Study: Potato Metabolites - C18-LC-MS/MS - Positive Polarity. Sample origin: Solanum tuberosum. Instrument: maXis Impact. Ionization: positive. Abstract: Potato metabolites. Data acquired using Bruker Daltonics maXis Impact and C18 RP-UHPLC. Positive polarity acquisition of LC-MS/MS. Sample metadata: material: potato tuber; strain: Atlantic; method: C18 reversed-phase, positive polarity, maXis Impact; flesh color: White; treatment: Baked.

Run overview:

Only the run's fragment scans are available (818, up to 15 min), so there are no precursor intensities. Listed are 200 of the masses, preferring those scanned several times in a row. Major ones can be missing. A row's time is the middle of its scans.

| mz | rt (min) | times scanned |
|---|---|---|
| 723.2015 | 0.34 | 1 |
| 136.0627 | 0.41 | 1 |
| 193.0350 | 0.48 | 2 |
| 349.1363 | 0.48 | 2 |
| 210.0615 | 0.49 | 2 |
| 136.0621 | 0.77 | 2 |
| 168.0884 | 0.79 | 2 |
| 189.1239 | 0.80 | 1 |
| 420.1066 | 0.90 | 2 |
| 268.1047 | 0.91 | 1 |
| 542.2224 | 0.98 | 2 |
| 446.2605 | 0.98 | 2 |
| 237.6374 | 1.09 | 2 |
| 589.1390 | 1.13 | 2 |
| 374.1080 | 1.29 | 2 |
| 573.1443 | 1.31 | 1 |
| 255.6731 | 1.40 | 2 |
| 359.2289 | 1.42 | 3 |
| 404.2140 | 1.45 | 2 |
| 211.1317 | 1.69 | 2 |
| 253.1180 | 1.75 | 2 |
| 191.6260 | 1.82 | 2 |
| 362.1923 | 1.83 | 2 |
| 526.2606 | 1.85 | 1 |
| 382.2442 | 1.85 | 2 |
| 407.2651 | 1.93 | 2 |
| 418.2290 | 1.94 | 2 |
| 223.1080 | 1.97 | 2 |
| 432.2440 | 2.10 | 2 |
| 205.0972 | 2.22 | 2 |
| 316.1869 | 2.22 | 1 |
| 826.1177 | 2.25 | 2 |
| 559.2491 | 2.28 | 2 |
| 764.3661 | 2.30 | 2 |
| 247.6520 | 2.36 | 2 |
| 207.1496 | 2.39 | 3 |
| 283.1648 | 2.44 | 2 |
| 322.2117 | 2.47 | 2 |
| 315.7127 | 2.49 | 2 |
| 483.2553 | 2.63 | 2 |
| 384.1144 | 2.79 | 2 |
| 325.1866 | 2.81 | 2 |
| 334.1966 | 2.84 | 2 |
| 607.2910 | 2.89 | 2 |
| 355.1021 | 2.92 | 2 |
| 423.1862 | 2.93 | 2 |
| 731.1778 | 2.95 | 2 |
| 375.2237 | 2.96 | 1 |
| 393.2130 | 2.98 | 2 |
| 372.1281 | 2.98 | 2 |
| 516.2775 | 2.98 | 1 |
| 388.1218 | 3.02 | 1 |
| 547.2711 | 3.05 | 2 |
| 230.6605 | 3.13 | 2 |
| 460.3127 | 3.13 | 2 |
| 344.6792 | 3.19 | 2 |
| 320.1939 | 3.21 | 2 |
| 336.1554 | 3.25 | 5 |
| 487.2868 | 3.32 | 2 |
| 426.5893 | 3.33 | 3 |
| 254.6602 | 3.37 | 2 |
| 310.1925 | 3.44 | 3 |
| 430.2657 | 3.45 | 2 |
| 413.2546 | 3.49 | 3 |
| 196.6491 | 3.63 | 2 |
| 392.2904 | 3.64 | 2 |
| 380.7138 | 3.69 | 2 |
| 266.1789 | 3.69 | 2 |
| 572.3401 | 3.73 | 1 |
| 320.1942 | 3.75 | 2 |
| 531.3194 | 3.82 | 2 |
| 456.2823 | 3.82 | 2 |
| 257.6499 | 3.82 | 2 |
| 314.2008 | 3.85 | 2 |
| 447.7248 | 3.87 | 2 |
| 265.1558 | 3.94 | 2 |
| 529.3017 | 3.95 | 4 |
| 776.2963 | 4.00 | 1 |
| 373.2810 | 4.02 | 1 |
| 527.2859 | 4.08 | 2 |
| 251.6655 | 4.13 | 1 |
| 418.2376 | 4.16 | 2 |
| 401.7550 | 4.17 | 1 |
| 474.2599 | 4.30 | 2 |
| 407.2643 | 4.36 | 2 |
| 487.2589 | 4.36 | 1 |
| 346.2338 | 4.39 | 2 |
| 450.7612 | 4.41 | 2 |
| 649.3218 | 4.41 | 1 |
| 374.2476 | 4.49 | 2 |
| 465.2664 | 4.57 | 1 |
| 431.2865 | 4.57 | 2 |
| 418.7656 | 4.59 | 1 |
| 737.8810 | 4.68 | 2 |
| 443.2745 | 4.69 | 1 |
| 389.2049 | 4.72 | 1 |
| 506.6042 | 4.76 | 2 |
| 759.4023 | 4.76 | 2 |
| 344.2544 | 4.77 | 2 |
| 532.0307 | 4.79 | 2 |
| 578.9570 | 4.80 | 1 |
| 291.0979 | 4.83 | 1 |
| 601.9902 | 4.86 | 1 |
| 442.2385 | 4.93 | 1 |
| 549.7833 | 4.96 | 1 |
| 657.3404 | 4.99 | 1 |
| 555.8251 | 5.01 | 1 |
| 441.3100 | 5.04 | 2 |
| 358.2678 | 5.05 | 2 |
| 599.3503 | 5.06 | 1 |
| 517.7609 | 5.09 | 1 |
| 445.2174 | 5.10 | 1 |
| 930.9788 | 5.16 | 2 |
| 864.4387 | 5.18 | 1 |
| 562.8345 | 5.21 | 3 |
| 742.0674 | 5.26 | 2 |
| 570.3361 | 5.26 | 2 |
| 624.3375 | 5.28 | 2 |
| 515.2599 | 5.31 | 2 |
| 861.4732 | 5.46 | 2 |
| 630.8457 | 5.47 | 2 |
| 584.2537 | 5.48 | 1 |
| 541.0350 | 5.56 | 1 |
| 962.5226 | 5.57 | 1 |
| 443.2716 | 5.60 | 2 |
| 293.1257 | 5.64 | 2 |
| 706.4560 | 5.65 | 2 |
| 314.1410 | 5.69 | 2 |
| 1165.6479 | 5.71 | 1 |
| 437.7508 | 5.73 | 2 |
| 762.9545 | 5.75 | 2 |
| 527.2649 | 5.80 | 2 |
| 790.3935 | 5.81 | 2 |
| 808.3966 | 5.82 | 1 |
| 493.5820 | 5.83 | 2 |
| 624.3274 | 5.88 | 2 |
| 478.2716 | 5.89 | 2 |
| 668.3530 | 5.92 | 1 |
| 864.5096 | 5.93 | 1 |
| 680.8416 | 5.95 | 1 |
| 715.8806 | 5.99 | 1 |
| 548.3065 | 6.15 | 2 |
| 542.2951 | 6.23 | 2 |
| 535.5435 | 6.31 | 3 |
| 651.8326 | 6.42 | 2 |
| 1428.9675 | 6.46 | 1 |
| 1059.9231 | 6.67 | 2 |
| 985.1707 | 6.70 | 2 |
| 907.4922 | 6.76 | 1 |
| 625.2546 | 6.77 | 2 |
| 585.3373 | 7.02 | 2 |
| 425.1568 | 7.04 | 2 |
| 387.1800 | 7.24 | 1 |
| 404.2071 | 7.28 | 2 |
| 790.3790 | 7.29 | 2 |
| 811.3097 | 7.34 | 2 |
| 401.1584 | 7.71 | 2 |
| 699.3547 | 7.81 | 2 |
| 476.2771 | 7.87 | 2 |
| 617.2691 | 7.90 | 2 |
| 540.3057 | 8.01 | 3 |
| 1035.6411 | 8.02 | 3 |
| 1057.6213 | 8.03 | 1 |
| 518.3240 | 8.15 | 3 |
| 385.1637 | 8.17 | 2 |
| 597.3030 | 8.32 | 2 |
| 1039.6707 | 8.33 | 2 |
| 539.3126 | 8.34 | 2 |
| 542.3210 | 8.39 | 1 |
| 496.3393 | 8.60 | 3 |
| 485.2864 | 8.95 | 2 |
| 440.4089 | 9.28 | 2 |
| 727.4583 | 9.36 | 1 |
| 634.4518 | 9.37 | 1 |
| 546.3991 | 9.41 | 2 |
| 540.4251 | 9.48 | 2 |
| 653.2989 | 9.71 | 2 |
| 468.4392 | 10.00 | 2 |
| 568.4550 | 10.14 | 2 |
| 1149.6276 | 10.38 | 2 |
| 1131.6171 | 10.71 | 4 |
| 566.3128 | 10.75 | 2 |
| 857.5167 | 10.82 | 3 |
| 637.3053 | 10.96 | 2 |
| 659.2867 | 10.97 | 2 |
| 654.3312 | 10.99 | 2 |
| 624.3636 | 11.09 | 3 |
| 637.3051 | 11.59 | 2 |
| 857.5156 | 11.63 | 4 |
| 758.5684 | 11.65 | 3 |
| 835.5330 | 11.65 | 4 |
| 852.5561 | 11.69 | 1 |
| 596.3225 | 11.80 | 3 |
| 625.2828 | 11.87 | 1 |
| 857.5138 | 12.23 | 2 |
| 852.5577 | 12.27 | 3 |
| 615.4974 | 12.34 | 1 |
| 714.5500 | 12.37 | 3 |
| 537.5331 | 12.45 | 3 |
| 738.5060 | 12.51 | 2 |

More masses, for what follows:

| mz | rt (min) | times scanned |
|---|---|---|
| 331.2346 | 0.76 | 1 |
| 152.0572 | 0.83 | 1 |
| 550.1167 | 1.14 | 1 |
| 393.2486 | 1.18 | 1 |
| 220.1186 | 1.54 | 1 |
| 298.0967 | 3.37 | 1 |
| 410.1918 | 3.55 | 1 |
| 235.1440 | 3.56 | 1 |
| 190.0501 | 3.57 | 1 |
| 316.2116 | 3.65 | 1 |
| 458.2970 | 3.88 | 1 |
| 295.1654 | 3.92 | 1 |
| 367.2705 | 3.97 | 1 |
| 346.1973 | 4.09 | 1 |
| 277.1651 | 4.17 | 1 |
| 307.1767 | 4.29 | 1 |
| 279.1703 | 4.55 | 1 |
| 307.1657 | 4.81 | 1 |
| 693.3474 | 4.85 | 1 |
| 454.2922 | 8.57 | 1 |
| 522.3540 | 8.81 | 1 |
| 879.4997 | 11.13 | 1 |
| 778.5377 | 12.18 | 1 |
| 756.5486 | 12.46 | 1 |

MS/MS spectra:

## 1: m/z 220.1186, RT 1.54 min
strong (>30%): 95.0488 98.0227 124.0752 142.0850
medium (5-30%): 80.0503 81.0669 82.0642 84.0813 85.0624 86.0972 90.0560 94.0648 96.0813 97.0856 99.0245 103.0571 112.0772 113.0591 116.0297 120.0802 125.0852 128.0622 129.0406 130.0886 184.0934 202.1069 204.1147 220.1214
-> Precursor loses H2O to 202.1069. [M+H]+ of C9H17NO5, probably pantothenic acid, CC(C)(CO)C(O)C(=O)NCCC(=O)O. Likely class: Organooxygen compounds.
Possible structures for C9H17NO5 [M+H]+ (probability): 0.88 pantothenic acid, CC(C)(CO)C(O)C(=O)NCCC(=O)O; 0.12 none of these

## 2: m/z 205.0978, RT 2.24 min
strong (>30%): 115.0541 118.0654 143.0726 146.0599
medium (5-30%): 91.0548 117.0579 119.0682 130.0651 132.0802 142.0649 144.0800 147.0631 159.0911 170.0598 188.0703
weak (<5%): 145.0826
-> Peaks explained: 146.0599 C9H8NO+, 118.0654 C8H8N+. Tryptophan, C11H12N2O2, [M+H]+, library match (level 2). SMILES c1cccc2[nH]cc(CC(N)C(=O)O)c12 Regioisomers cannot be ruled out by MS2. (Organoheterocyclic compounds > Indoles and derivatives)

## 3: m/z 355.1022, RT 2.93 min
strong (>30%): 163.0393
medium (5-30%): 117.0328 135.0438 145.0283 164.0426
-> Fragment formulas: 163.0393 C9H7O3+, 145.0283 C9H5O2+, 135.0438 C8H7O2+, 117.0328 C8H5O+. Level 2: Chlorogenic Acid | C16H18O9 | [M+H]+ | O=C(C=Cc1ccc(O)c(O)c1)OC1CC(O)(C(=O)O)CC(O)C1O Alternative with the same formula: Cryptochlorogenic acid (O=C(C=Cc1ccc(O)c(O)c1)OC1C(O)CC(O)(C(=O)O)CC1O). Class: Organic oxygen compounds > Organooxygen compounds.

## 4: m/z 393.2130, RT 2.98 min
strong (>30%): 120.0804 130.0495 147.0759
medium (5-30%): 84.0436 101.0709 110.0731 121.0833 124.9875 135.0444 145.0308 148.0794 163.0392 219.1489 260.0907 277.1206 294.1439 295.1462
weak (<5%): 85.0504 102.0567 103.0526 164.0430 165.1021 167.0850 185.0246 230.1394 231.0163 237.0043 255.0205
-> Assigned ions: 219.1489 C13H19N2O+, 163.0392 C9H7O3+, 147.0759 C5H11N2O3+, 130.0495 C5H8NO3+. Tentatively Val-Phe-Gln, CC(C)C(N)C(=O)NC(Cc1ccccc1)C(=O)NC(CCC(N)=O)C(=O)O or a related isomer (C19H28N4O5, [M+H]+). Likely class: Polypeptides.
Possible structures for C19H28N4O5 [M+H]+ (probability): 0.38 Val-Phe-Gln, CC(C)C(N)C(=O)NC(Cc1ccccc1)C(=O)NC(CCC(N)=O)C(=O)O; 0.10 Phe-Val-Gln, CC(C)C(NC(=O)C(N)Cc1ccccc1)C(=O)NC(CCC(N)=O)C(=O)O; 0.52 none of these

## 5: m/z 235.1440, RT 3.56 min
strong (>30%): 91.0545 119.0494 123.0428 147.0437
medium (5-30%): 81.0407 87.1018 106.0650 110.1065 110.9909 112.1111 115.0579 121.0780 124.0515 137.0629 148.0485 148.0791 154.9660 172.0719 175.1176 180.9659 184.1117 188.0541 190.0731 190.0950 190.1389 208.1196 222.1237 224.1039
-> Assigned product ions: 147.0437 C9H7O2+, 123.0428 C7H7O2+, 119.0494 C8H7O+. Tentatively Coumaroyl putrescin, NCCCCNC(=O)C=Cc1ccc(O)cc1 or a related isomer (C13H18N2O2, [M+H]+).

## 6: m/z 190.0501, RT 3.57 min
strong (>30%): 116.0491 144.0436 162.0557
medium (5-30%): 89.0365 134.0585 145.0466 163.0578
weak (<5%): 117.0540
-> Precursor loses CO to 162.0557, CH2O2 to 144.0436, C2H2O3 to 116.0491. [M+H]+ of C10H7NO3, probably Kynurenic acid, O=C(O)c1cc(=O)c2ccccc2[nH]1. Likely class: Quinolines and derivatives. This scan alone may not settle the call.
Possible structures for C10H7NO3 [M+H]+ (probability): 0.79 Kynurenic acid, O=C(O)c1cc(=O)c2ccccc2[nH]1; 0.21 none of these

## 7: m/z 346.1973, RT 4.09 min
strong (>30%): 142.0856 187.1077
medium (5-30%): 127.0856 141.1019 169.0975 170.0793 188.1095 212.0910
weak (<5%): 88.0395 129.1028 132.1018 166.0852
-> Fragments: 212.0910 C10H14NO4+, 187.1077 C8H15N2O3+, 169.0975 C8H13N2O2+, 142.0856 C7H12NO2+, 141.1019 C7H13N2O+, 127.0856 C6H11N2O+. Tentatively Asp-Val-Leu, CC(C)CC(NC(=O)C(NC(=O)C(N)CC(=O)O)C(C)C)C(=O)O or a related isomer (C15H27N3O6, [M+H]+). Likely class: Polypeptides.
Possible structures for C15H27N3O6 [M+H]+ (probability): 0.17 Asp-Val-Leu, CC(C)CC(NC(=O)C(NC(=O)C(N)CC(=O)O)C(C)C)C(=O)O; 0.08 Asp-Val-Ile, CCC(C)C(NC(=O)C(NC(=O)C(N)CC(=O)O)C(C)C)C(=O)O; 0.75 none of these

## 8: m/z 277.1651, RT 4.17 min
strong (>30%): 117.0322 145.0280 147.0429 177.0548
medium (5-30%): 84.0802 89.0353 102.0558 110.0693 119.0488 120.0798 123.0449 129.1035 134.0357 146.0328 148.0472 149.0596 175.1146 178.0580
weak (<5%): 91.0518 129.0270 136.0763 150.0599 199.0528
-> Assigned ions: 149.0596 C9H9O2+, 145.0280 C9H5O2+. Tentatively Coumaroyl agmatine, NC(N)=NCCCCNC(=O)C=Cc1ccc(O)cc1 or a related isomer (C14H20N4O2, [M+H]+).
Possible structures for C14H20N4O2 [M+H]+ (probability): 0.45 Coumaroyl agmatine, NC(N)=NCCCCNC(=O)C=Cc1ccc(O)cc1; 0.55 none of these

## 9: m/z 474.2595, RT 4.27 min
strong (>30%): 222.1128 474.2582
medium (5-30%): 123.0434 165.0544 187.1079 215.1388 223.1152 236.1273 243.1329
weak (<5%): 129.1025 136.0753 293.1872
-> Assigned product ions: 222.1128 C12H16NO3+, 215.1388 C10H19N2O3+. Likely Di-dihydrocaffeoyl spermidine, O=C(CCc1ccc(O)c(O)c1)NCCCCNCCCNC(=O)CCc1ccc(O)c(O)c1 or a close isomer (C25H35N3O6, [M+H]+).
Possible structures for C25H35N3O6 [M+H]+ (probability): 0.46 Di-dihydrocaffeoyl spermidine, O=C(CCc1ccc(O)c(O)c1)NCCCCNCCCNC(=O)CCc1ccc(O)c(O)c1; 0.09 NCCCCN(CCCNC(=O)CCc1ccc(O)c(O)c1)C(=O)CCc1ccc(O)c(O)c1; 0.07 NCCCN(CCCCNC(=O)CCc1ccc(O)c(O)c1)C(=O)CCc1ccc(O)c(O)c1; 0.03 NCCCNCCCCN(C(=O)CCc1ccc(O)c(O)c1)C(=O)CCc1ccc(O)c(O)c1; 0.35 none of these

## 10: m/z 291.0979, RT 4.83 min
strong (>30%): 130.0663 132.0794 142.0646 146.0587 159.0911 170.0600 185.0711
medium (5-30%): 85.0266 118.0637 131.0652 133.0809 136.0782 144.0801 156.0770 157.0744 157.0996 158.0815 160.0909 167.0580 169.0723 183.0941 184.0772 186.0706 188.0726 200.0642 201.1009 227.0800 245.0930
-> Precursor loses CH2O2 to 245.0930. Assigned product ions: 185.0711 C11H9N2O+, 159.0911 C10H11N2+. [M+H]+ of C14H14N2O5; best candidate, uncertain: Malonyltryptophan, O=C(O)CC(=O)NC(Cc1c[nH]c2ccccc12)C(=O)O. Likely class: Carboxylic acids and derivatives.
Possible structures for C14H14N2O5 [M+H]+ (probability): 0.62 Malonyltryptophan, O=C(O)CC(=O)NC(Cc1c[nH]c2ccccc12)C(=O)O; 0.38 none of these

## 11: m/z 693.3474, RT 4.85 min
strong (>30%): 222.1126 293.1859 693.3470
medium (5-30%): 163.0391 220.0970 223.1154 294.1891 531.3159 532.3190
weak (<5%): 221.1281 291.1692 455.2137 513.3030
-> Peaks explained: 531.3159 C28H43N4O6+, 293.1859 C16H25N2O3+, 222.1126 C12H16NO3+. [M+H]+ of C37H48N4O9, probably O=C(C=Cc1ccc(O)c(O)c1)NCCCN(CCCCNCCCNC(=O)CCc1ccc(O)c(O)c1)C(=O)CCc1ccc(O)c(O)c1. Likely class: Phenols.
Possible structures for C37H48N4O9 [M+H]+ (probability): 0.74 O=C(C=Cc1ccc(O)c(O)c1)NCCCN(CCCCNCCCNC(=O)CCc1ccc(O)c(O)c1)C(=O)CCc1ccc(O)c(O)c1; 0.26 none of these

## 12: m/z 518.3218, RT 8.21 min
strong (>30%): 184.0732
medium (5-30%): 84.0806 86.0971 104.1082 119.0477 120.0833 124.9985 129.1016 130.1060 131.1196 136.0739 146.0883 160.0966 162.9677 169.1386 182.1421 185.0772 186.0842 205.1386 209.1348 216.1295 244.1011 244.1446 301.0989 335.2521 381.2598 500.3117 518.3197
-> Fragment formulas: 184.0732 C5H15NO4P+, 86.0971 C5H12N+. Lipid: LPC 18:3 (C26H48NO7P, [M+H]+).

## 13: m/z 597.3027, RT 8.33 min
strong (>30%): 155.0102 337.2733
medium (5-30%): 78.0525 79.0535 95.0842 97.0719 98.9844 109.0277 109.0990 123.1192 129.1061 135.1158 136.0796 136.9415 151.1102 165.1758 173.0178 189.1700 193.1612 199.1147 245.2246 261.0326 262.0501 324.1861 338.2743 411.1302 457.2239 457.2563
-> Fragment formulas: 337.2733 C21H37O3+, 245.2246 C18H29+, 155.0102 C3H8O5P+, 135.1158 C10H15+, 98.9844 H4O4P+, 95.0842 C7H11+. Tentatively the lipid LPI 18:2 (C27H49O12P, [M+H]+).

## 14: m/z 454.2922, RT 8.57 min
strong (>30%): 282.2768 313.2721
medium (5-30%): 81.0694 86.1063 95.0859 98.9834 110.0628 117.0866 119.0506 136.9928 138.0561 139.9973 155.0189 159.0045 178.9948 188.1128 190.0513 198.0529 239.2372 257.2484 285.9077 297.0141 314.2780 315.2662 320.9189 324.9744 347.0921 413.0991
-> Fragment formulas: 313.2721 C19H37O3+, 282.2768 C18H36NO+, 239.2372 C16H31O+, 98.9834 H4O4P+. lysophosphatidylethanolamine; LPE 16:0; C21H44NO7P; [M+H]+. Branching and the place of the chain on the backbone are not determined.

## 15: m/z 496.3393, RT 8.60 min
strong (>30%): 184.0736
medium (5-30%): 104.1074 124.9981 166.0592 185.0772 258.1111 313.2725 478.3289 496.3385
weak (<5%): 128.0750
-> Peaks explained: 478.3289 C24H49NO6P+, 313.2725 C19H37O3+, 184.0736 C5H15NO4P+, 104.1074 C5H14NO+. lysophosphatidylcholine; LPC 16:0; C24H50NO7P; [M+H]+. The spectrum gives chain length, not branching or attachment site.

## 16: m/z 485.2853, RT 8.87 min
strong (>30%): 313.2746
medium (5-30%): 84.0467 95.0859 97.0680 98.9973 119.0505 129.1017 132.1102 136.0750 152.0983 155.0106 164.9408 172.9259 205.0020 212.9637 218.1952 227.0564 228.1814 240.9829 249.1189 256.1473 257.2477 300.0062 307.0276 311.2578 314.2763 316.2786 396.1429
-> Assigned ions: 313.2746 C19H37O3+, 311.2578 C19H35O3+, 257.2477 C16H33O2+, 95.0859 C7H11+. Likely the lipid LPG 16:0 (C22H45O9P, [M+H]+).

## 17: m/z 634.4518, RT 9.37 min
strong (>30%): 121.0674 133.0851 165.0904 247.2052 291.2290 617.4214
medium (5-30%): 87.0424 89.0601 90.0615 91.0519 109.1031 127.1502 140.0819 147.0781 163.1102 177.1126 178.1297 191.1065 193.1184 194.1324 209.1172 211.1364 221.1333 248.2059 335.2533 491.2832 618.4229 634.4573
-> Assigned product ions: 247.2052 C17H27O+, 133.0851 C6H13O3+. [M+NH4]+ of C33H60O10; best candidate, uncertain: Nonoxynol-9, CCCCCCCCCc1ccc(OCCOCCOCCOCCOCCOCCOCCOCCOCCO)cc1. Likely class: Phenol ethers.
Possible structures for C33H60O10 [M+NH4]+ (probability): 0.51 Nonoxynol-9, CCCCCCCCCc1ccc(OCCOCCOCCOCCOCCOCCOCCOCCOCCO)cc1; 0.07 CCC(C)CCC(CC)c1ccc(OCCOCCOCCOCCOCCOCCOCCOCCOCCO)cc1; 0.06 CCC(C)CC(C)(CC)c1ccc(OCCOCCOCCOCCOCCOCCOCCOCCOCCO)cc1; 0.05 CCCCCCC(C)(C)c1ccc(OCCOCCOCCOCCOCCOCCOCCOCCOCCO)cc1; 0.31 none of these

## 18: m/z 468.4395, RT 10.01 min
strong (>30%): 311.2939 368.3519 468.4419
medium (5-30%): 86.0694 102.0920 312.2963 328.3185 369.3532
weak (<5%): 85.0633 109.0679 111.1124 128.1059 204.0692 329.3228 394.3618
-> Assigned product ions: 368.3519 C23H46NO2+, 328.3185 C20H42NO2+, 311.2939 C20H39O2+, 128.1059 C7H14NO+, 102.0920 C5H12NO+. Tentatively CCCCCCCCCCCCCCCCCC(=O)OCCN1C(C)(C)CC(O)CC1(C)C or a related isomer (C29H57NO3, [M+H]+). Likely class: Fatty Acyls.

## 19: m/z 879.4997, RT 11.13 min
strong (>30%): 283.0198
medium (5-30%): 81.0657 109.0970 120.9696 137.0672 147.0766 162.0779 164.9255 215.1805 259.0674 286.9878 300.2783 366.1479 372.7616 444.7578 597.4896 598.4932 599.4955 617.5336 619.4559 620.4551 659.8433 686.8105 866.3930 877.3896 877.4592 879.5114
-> Fragments: 597.4896 C39H65O4+, 215.1805 C16H23+, 120.9696 C2H2O4P+. Likely the lipid PI 36:5 (C45H77O13P, [M+Na]+).

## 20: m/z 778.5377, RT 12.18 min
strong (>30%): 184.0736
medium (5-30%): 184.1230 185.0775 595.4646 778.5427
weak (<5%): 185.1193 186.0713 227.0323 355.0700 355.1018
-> [M+H]+ of PC 36:6, C44H76NO8P (rule-based lipid annotation). Sum composition; the individual chains are not resolved.

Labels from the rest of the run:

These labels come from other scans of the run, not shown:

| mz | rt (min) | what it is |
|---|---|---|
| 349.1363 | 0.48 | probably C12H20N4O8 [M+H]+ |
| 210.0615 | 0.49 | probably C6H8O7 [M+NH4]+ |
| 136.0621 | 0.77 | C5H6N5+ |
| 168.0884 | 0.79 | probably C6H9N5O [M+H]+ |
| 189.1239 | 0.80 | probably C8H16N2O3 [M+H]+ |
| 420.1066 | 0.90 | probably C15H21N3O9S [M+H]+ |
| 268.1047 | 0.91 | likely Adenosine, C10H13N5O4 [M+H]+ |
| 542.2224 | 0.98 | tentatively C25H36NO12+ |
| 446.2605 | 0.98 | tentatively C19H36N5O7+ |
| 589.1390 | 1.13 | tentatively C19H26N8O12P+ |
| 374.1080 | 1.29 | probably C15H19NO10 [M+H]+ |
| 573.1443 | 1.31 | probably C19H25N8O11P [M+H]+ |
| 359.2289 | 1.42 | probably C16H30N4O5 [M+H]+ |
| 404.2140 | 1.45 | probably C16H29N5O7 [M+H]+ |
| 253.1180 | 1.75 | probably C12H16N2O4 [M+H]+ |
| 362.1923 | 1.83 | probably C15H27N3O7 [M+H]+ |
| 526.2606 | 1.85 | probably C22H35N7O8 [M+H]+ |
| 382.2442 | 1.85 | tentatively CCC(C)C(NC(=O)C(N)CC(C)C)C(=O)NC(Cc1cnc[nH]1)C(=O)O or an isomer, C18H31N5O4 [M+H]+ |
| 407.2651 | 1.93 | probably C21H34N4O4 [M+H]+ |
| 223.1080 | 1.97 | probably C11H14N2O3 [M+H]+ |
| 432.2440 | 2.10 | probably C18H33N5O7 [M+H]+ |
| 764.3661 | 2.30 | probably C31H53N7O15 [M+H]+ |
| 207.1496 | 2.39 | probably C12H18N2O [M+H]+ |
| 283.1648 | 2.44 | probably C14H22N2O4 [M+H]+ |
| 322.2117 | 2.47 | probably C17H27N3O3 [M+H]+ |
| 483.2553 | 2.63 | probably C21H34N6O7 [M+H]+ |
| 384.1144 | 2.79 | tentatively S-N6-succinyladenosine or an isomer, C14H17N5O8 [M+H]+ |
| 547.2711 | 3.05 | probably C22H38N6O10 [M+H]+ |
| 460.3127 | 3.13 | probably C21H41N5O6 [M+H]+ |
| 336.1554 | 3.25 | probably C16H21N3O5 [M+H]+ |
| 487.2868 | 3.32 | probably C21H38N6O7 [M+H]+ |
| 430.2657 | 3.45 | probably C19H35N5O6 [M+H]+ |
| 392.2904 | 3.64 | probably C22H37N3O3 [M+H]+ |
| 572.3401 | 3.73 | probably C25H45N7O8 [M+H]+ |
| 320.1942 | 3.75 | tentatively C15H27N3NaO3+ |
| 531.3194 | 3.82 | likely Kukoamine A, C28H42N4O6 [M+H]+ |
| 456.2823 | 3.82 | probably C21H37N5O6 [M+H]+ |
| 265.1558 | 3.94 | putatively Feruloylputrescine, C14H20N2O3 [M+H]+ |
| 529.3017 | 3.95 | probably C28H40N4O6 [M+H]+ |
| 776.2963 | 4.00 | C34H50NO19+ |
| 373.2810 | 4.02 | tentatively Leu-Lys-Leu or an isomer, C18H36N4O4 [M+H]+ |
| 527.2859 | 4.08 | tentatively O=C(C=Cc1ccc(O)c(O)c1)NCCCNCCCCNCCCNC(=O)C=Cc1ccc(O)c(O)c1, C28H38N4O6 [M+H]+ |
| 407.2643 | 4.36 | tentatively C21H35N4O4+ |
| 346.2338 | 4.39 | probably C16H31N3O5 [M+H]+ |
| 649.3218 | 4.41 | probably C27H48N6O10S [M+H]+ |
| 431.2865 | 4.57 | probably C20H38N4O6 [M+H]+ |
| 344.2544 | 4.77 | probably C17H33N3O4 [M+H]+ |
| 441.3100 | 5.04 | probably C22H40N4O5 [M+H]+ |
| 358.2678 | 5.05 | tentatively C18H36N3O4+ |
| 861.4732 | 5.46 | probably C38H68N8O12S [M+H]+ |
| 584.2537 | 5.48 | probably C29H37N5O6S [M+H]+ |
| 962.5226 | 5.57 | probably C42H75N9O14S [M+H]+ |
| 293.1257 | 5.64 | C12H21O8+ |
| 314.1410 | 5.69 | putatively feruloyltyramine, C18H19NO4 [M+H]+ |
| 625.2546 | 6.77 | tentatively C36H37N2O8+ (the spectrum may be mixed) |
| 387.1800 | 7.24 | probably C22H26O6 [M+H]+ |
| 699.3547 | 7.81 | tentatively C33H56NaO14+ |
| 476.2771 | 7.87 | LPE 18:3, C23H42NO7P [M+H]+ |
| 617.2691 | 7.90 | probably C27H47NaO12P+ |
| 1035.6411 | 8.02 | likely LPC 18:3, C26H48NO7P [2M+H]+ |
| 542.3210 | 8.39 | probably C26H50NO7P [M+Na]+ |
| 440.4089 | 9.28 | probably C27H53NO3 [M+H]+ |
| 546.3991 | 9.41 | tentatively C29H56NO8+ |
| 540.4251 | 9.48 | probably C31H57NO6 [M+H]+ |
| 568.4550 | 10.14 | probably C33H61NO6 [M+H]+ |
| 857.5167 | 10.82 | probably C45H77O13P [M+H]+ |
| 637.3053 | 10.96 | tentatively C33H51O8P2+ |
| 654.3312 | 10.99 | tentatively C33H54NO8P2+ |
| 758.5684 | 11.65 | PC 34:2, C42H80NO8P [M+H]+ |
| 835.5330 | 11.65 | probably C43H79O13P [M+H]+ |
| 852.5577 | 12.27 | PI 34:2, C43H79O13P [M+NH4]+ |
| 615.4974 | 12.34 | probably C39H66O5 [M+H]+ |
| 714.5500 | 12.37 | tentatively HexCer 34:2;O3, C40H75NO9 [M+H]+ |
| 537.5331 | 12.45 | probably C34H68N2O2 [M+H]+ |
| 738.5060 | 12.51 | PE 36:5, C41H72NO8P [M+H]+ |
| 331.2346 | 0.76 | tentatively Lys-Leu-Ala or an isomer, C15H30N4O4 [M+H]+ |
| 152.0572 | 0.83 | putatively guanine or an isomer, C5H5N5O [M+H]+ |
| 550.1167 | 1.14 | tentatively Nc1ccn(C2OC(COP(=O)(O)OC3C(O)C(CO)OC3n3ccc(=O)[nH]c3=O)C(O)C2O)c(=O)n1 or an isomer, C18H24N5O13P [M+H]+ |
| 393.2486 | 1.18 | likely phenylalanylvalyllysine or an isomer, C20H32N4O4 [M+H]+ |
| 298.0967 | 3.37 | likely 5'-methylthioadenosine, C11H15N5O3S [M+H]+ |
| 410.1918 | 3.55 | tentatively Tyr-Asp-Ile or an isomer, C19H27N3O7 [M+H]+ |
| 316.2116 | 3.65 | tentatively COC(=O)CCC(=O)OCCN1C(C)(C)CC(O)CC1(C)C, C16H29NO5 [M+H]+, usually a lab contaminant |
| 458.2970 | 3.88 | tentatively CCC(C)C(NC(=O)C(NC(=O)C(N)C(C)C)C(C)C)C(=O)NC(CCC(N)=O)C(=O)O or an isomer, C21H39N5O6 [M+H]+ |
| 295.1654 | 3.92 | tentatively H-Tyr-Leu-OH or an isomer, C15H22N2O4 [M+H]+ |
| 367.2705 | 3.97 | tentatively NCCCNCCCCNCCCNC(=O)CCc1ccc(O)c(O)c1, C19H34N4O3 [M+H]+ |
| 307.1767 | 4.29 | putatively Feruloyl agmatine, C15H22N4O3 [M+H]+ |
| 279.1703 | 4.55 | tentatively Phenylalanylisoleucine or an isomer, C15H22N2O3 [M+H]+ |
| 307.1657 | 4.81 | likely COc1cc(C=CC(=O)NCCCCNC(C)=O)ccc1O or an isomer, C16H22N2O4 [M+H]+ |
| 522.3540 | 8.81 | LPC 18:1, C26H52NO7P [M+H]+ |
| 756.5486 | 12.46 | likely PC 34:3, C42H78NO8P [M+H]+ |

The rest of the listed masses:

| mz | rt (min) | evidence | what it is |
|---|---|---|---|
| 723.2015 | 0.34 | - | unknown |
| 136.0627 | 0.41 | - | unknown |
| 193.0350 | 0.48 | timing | probably [M+H]+ of the molecule that gives 210.0615 (C6H8O7) |
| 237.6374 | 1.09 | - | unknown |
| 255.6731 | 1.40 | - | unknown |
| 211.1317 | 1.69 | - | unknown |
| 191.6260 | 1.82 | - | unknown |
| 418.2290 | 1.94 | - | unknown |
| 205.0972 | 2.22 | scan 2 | putatively Tryptophan, C11H12N2O2 [M+H]+ |
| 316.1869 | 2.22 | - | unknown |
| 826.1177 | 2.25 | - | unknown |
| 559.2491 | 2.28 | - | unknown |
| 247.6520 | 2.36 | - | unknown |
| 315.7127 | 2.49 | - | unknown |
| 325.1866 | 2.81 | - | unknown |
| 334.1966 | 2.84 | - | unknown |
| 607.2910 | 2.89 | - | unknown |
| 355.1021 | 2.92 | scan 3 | putatively Chlorogenic Acid or an isomer, C16H18O9 [M+H]+ |
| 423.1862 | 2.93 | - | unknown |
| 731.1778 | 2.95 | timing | probably [2M+Na]+ of the molecule that gives 355.1021 (putatively Chlorogenic Acid or an isomer) |
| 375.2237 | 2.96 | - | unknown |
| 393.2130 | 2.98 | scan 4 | tentatively Val-Phe-Gln or an isomer, C19H28N4O5 [M+H]+ |
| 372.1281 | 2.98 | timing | probably [M+NH4]+ of the molecule that gives 355.1021 (putatively Chlorogenic Acid or an isomer) |
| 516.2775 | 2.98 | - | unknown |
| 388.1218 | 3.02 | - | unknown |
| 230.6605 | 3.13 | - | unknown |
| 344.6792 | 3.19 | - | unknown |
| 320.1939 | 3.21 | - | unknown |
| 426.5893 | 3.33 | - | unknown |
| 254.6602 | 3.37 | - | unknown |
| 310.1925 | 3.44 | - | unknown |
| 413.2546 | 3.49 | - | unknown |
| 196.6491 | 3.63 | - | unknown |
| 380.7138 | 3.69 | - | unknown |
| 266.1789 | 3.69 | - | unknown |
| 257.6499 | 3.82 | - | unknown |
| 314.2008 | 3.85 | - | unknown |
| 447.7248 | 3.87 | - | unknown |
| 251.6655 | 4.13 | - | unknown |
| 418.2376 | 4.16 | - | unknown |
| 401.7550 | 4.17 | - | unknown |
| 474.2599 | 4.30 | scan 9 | likely Di-dihydrocaffeoyl spermidine or an isomer, C25H35N3O6 [M+H]+ |
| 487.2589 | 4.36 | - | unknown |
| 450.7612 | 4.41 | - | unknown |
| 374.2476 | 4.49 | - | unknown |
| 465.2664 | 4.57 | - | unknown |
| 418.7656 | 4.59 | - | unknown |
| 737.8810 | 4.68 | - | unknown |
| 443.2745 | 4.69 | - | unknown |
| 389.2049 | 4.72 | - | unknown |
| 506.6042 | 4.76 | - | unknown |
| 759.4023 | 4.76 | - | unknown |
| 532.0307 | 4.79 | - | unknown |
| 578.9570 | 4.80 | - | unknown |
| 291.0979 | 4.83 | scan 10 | tentatively Malonyltryptophan, C14H14N2O5 [M+H]+ |
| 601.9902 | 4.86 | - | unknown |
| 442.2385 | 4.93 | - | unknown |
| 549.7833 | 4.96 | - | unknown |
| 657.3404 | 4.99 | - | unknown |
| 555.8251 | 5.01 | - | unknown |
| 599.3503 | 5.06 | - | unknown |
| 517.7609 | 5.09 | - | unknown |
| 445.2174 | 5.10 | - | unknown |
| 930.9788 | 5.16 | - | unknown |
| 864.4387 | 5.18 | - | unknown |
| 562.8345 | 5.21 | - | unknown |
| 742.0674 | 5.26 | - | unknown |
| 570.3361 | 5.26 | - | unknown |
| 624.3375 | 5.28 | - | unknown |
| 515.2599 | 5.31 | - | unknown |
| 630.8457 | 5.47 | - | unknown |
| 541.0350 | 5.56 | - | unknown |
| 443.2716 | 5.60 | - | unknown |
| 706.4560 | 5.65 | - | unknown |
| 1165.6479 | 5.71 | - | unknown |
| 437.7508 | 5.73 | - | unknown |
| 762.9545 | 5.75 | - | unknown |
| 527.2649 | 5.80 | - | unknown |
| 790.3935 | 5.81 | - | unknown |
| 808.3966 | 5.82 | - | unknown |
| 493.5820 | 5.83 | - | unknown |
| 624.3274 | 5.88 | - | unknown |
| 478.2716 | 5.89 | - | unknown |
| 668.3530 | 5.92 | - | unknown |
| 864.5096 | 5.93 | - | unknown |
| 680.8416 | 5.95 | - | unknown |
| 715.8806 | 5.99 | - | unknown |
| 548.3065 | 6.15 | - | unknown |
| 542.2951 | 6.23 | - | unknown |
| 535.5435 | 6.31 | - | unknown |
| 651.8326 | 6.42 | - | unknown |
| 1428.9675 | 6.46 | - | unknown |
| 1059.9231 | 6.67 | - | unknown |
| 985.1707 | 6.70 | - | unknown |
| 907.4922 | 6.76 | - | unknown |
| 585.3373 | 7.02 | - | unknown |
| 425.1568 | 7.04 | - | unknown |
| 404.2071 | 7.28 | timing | probably [M+NH4]+ of the molecule that gives 387.1800 (C22H26O6) |
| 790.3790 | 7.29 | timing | probably [2M+NH4]+ of the molecule that gives 387.1800 (C22H26O6) |
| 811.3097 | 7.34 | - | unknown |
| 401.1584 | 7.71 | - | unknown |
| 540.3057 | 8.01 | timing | probably [M+Na]+ of the molecule that gives 1035.6411 (likely LPC 18:3) |
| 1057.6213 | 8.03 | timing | probably [2M+Na]+ of the molecule that gives 1035.6411 (likely LPC 18:3) |
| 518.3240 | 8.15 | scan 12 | LPC 18:3, C26H48NO7P [M+H]+ |
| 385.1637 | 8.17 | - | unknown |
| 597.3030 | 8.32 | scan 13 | tentatively LPI 18:2, C27H49O12P [M+H]+ |
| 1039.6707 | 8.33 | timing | probably [2M+H]+ of the molecule that gives 542.3210 (C26H50NO7P) |
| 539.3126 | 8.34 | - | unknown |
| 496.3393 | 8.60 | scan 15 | LPC 16:0, C24H50NO7P [M+H]+ |
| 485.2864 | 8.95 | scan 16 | likely LPG 16:0, C22H45O9P [M+H]+ |
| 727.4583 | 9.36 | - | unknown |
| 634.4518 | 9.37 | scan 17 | tentatively Nonoxynol-9, C33H60O10 [M+NH4]+, usually a lab contaminant |
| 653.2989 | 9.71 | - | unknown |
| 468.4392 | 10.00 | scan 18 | tentatively CCCCCCCCCCCCCCCCCC(=O)OCCN1C(C)(C)CC(O)CC1(C)C or an isomer, C29H57NO3 [M+H]+, usually a lab contaminant |
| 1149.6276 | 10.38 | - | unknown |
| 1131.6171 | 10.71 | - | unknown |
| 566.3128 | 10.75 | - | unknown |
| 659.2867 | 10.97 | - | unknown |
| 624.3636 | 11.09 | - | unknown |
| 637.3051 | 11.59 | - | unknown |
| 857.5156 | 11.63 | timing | probably [M+Na]+ of the molecule that gives 835.5330 (C43H79O13P) |
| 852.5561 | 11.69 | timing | probably [M+NH4]+ of the molecule that gives 835.5330 (C43H79O13P) |
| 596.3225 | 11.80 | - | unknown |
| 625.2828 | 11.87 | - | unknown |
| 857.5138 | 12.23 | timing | probably [M+Na]+ of the molecule that gives 852.5577 (PI 34:2) |
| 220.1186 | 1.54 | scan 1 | likely pantothenic acid, C9H17NO5 [M+H]+ |
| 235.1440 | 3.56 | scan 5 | tentatively Coumaroyl putrescin or an isomer, C13H18N2O2 [M+H]+ |
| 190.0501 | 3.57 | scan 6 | likely Kynurenic acid, C10H7NO3 [M+H]+ |
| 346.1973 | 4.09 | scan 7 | tentatively Asp-Val-Leu or an isomer, C15H27N3O6 [M+H]+ |
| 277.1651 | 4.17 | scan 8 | tentatively Coumaroyl agmatine or an isomer, C14H20N4O2 [M+H]+ |
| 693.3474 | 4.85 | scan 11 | likely O=C(C=Cc1ccc(O)c(O)c1)NCCCN(CCCCNCCCNC(=O)CCc1ccc(O)c(O)c1)C(=O)CCc1ccc(O)c(O)c1, C37H48N4O9 [M+H]+ |
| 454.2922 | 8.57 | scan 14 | LPE 16:0, C21H44NO7P [M+H]+ |
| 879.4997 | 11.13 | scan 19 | likely PI 36:5, C45H77O13P [M+Na]+ |
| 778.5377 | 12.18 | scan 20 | PC 36:6, C44H76NO8P [M+H]+ |

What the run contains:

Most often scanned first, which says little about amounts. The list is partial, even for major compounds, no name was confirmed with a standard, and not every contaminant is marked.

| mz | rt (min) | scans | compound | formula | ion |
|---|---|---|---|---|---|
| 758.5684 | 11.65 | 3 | PC 34:2 | C42H80NO8P | [M+H]+ |
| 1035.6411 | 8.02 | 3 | likely LPC 18:3 | C26H48NO7P | [2M+H]+ |
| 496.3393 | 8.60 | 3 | LPC 16:0 | C24H50NO7P | [M+H]+ |
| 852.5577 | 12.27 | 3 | PI 34:2 | C43H79O13P | [M+NH4]+ |
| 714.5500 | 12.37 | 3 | tentatively HexCer 34:2;O3 | C40H75NO9 | [M+H]+ |
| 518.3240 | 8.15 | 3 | LPC 18:3 | C26H48NO7P | [M+H]+ |
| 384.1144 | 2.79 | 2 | tentatively S-N6-succinyladenosine or an isomer | C14H17N5O8 | [M+H]+ |
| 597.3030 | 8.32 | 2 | tentatively LPI 18:2 | C27H49O12P | [M+H]+ |
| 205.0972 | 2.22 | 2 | putatively Tryptophan | C11H12N2O2 | [M+H]+ |
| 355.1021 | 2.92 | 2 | putatively Chlorogenic Acid or an isomer | C16H18O9 | [M+H]+ |
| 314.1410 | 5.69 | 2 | putatively feruloyltyramine | C18H19NO4 | [M+H]+ |
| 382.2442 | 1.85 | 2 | tentatively CCC(C)C(NC(=O)C(N)CC(C)C)C(=O)NC(Cc1cnc[nH]1)C(=O)O or an isomer | C18H31N5O4 | [M+H]+ |
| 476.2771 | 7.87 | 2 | LPE 18:3 | C23H42NO7P | [M+H]+ |
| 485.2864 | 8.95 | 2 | likely LPG 16:0 | C22H45O9P | [M+H]+ |
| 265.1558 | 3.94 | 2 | putatively Feruloylputrescine | C14H20N2O3 | [M+H]+ |
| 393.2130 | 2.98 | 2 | tentatively Val-Phe-Gln or an isomer | C19H28N4O5 | [M+H]+ |
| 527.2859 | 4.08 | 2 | tentatively O=C(C=Cc1ccc(O)c(O)c1)NCCCNCCCCNCCCNC(=O)C=Cc1ccc(O)c(O)c1 | C28H38N4O6 | [M+H]+ |
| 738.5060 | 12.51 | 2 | PE 36:5 | C41H72NO8P | [M+H]+ |
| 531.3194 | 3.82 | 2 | likely Kukoamine A | C28H42N4O6 | [M+H]+ |
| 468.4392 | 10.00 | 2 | tentatively CCCCCCCCCCCCCCCCCC(=O)OCCN1C(C)(C)CC(O)CC1(C)C or an isomer, usually a lab contaminant | C29H57NO3 | [M+H]+ |
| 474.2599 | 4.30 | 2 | likely Di-dihydrocaffeoyl spermidine or an isomer | C25H35N3O6 | [M+H]+ |
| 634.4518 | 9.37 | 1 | tentatively Nonoxynol-9, usually a lab contaminant | C33H60O10 | [M+NH4]+ |
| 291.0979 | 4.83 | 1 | tentatively Malonyltryptophan | C14H14N2O5 | [M+H]+ |
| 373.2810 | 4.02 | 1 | tentatively Leu-Lys-Leu or an isomer | C18H36N4O4 | [M+H]+ |
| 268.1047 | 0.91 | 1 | likely Adenosine | C10H13N5O4 | [M+H]+ |
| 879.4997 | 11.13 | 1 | likely PI 36:5 | C45H77O13P | [M+Na]+ |
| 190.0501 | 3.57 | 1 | likely Kynurenic acid | C10H7NO3 | [M+H]+ |
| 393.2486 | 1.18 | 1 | likely phenylalanylvalyllysine or an isomer | C20H32N4O4 | [M+H]+ |
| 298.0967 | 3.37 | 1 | likely 5'-methylthioadenosine | C11H15N5O3S | [M+H]+ |
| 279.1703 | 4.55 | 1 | tentatively Phenylalanylisoleucine or an isomer | C15H22N2O3 | [M+H]+ |
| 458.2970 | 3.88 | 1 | tentatively CCC(C)C(NC(=O)C(NC(=O)C(N)C(C)C)C(C)C)C(=O)NC(CCC(N)=O)C(=O)O or an isomer | C21H39N5O6 | [M+H]+ |
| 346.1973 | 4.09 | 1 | tentatively Asp-Val-Leu or an isomer | C15H27N3O6 | [M+H]+ |
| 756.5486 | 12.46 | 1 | likely PC 34:3 | C42H78NO8P | [M+H]+ |
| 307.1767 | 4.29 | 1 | putatively Feruloyl agmatine | C15H22N4O3 | [M+H]+ |
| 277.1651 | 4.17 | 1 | tentatively Coumaroyl agmatine or an isomer | C14H20N4O2 | [M+H]+ |
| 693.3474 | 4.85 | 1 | likely O=C(C=Cc1ccc(O)c(O)c1)NCCCN(CCCCNCCCNC(=O)CCc1ccc(O)c(O)c1)C(=O)CCc1ccc(O)c(O)c1 | C37H48N4O9 | [M+H]+ |
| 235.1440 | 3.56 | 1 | tentatively Coumaroyl putrescin or an isomer | C13H18N2O2 | [M+H]+ |
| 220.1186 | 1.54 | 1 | likely pantothenic acid | C9H17NO5 | [M+H]+ |
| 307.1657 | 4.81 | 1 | likely COc1cc(C=CC(=O)NCCCCNC(C)=O)ccc1O or an isomer | C16H22N2O4 | [M+H]+ |
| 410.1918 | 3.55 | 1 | tentatively Tyr-Asp-Ile or an isomer | C19H27N3O7 | [M+H]+ |
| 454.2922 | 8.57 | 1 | LPE 16:0 | C21H44NO7P | [M+H]+ |
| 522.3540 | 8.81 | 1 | LPC 18:1 | C26H52NO7P | [M+H]+ |
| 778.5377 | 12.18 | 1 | PC 36:6 | C44H76NO8P | [M+H]+ |
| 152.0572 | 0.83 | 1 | putatively guanine or an isomer | C5H5N5O | [M+H]+ |
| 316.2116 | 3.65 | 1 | tentatively COC(=O)CCC(=O)OCCN1C(C)(C)CC(O)CC1(C)C, usually a lab contaminant | C16H29NO5 | [M+H]+ |
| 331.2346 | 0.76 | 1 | tentatively Lys-Leu-Ala or an isomer | C15H30N4O4 | [M+H]+ |
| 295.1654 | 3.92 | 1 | tentatively H-Tyr-Leu-OH or an isomer | C15H22N2O4 | [M+H]+ |
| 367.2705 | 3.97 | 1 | tentatively NCCCNCCCCNCCCNC(=O)CCc1ccc(O)c(O)c1 | C19H34N4O3 | [M+H]+ |
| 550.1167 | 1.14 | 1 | tentatively Nc1ccn(C2OC(COP(=O)(O)OC3C(O)C(CO)OC3n3ccc(=O)[nH]c3=O)C(O)C2O)c(=O)n1 or an isomer | C18H24N5O13P | [M+H]+ |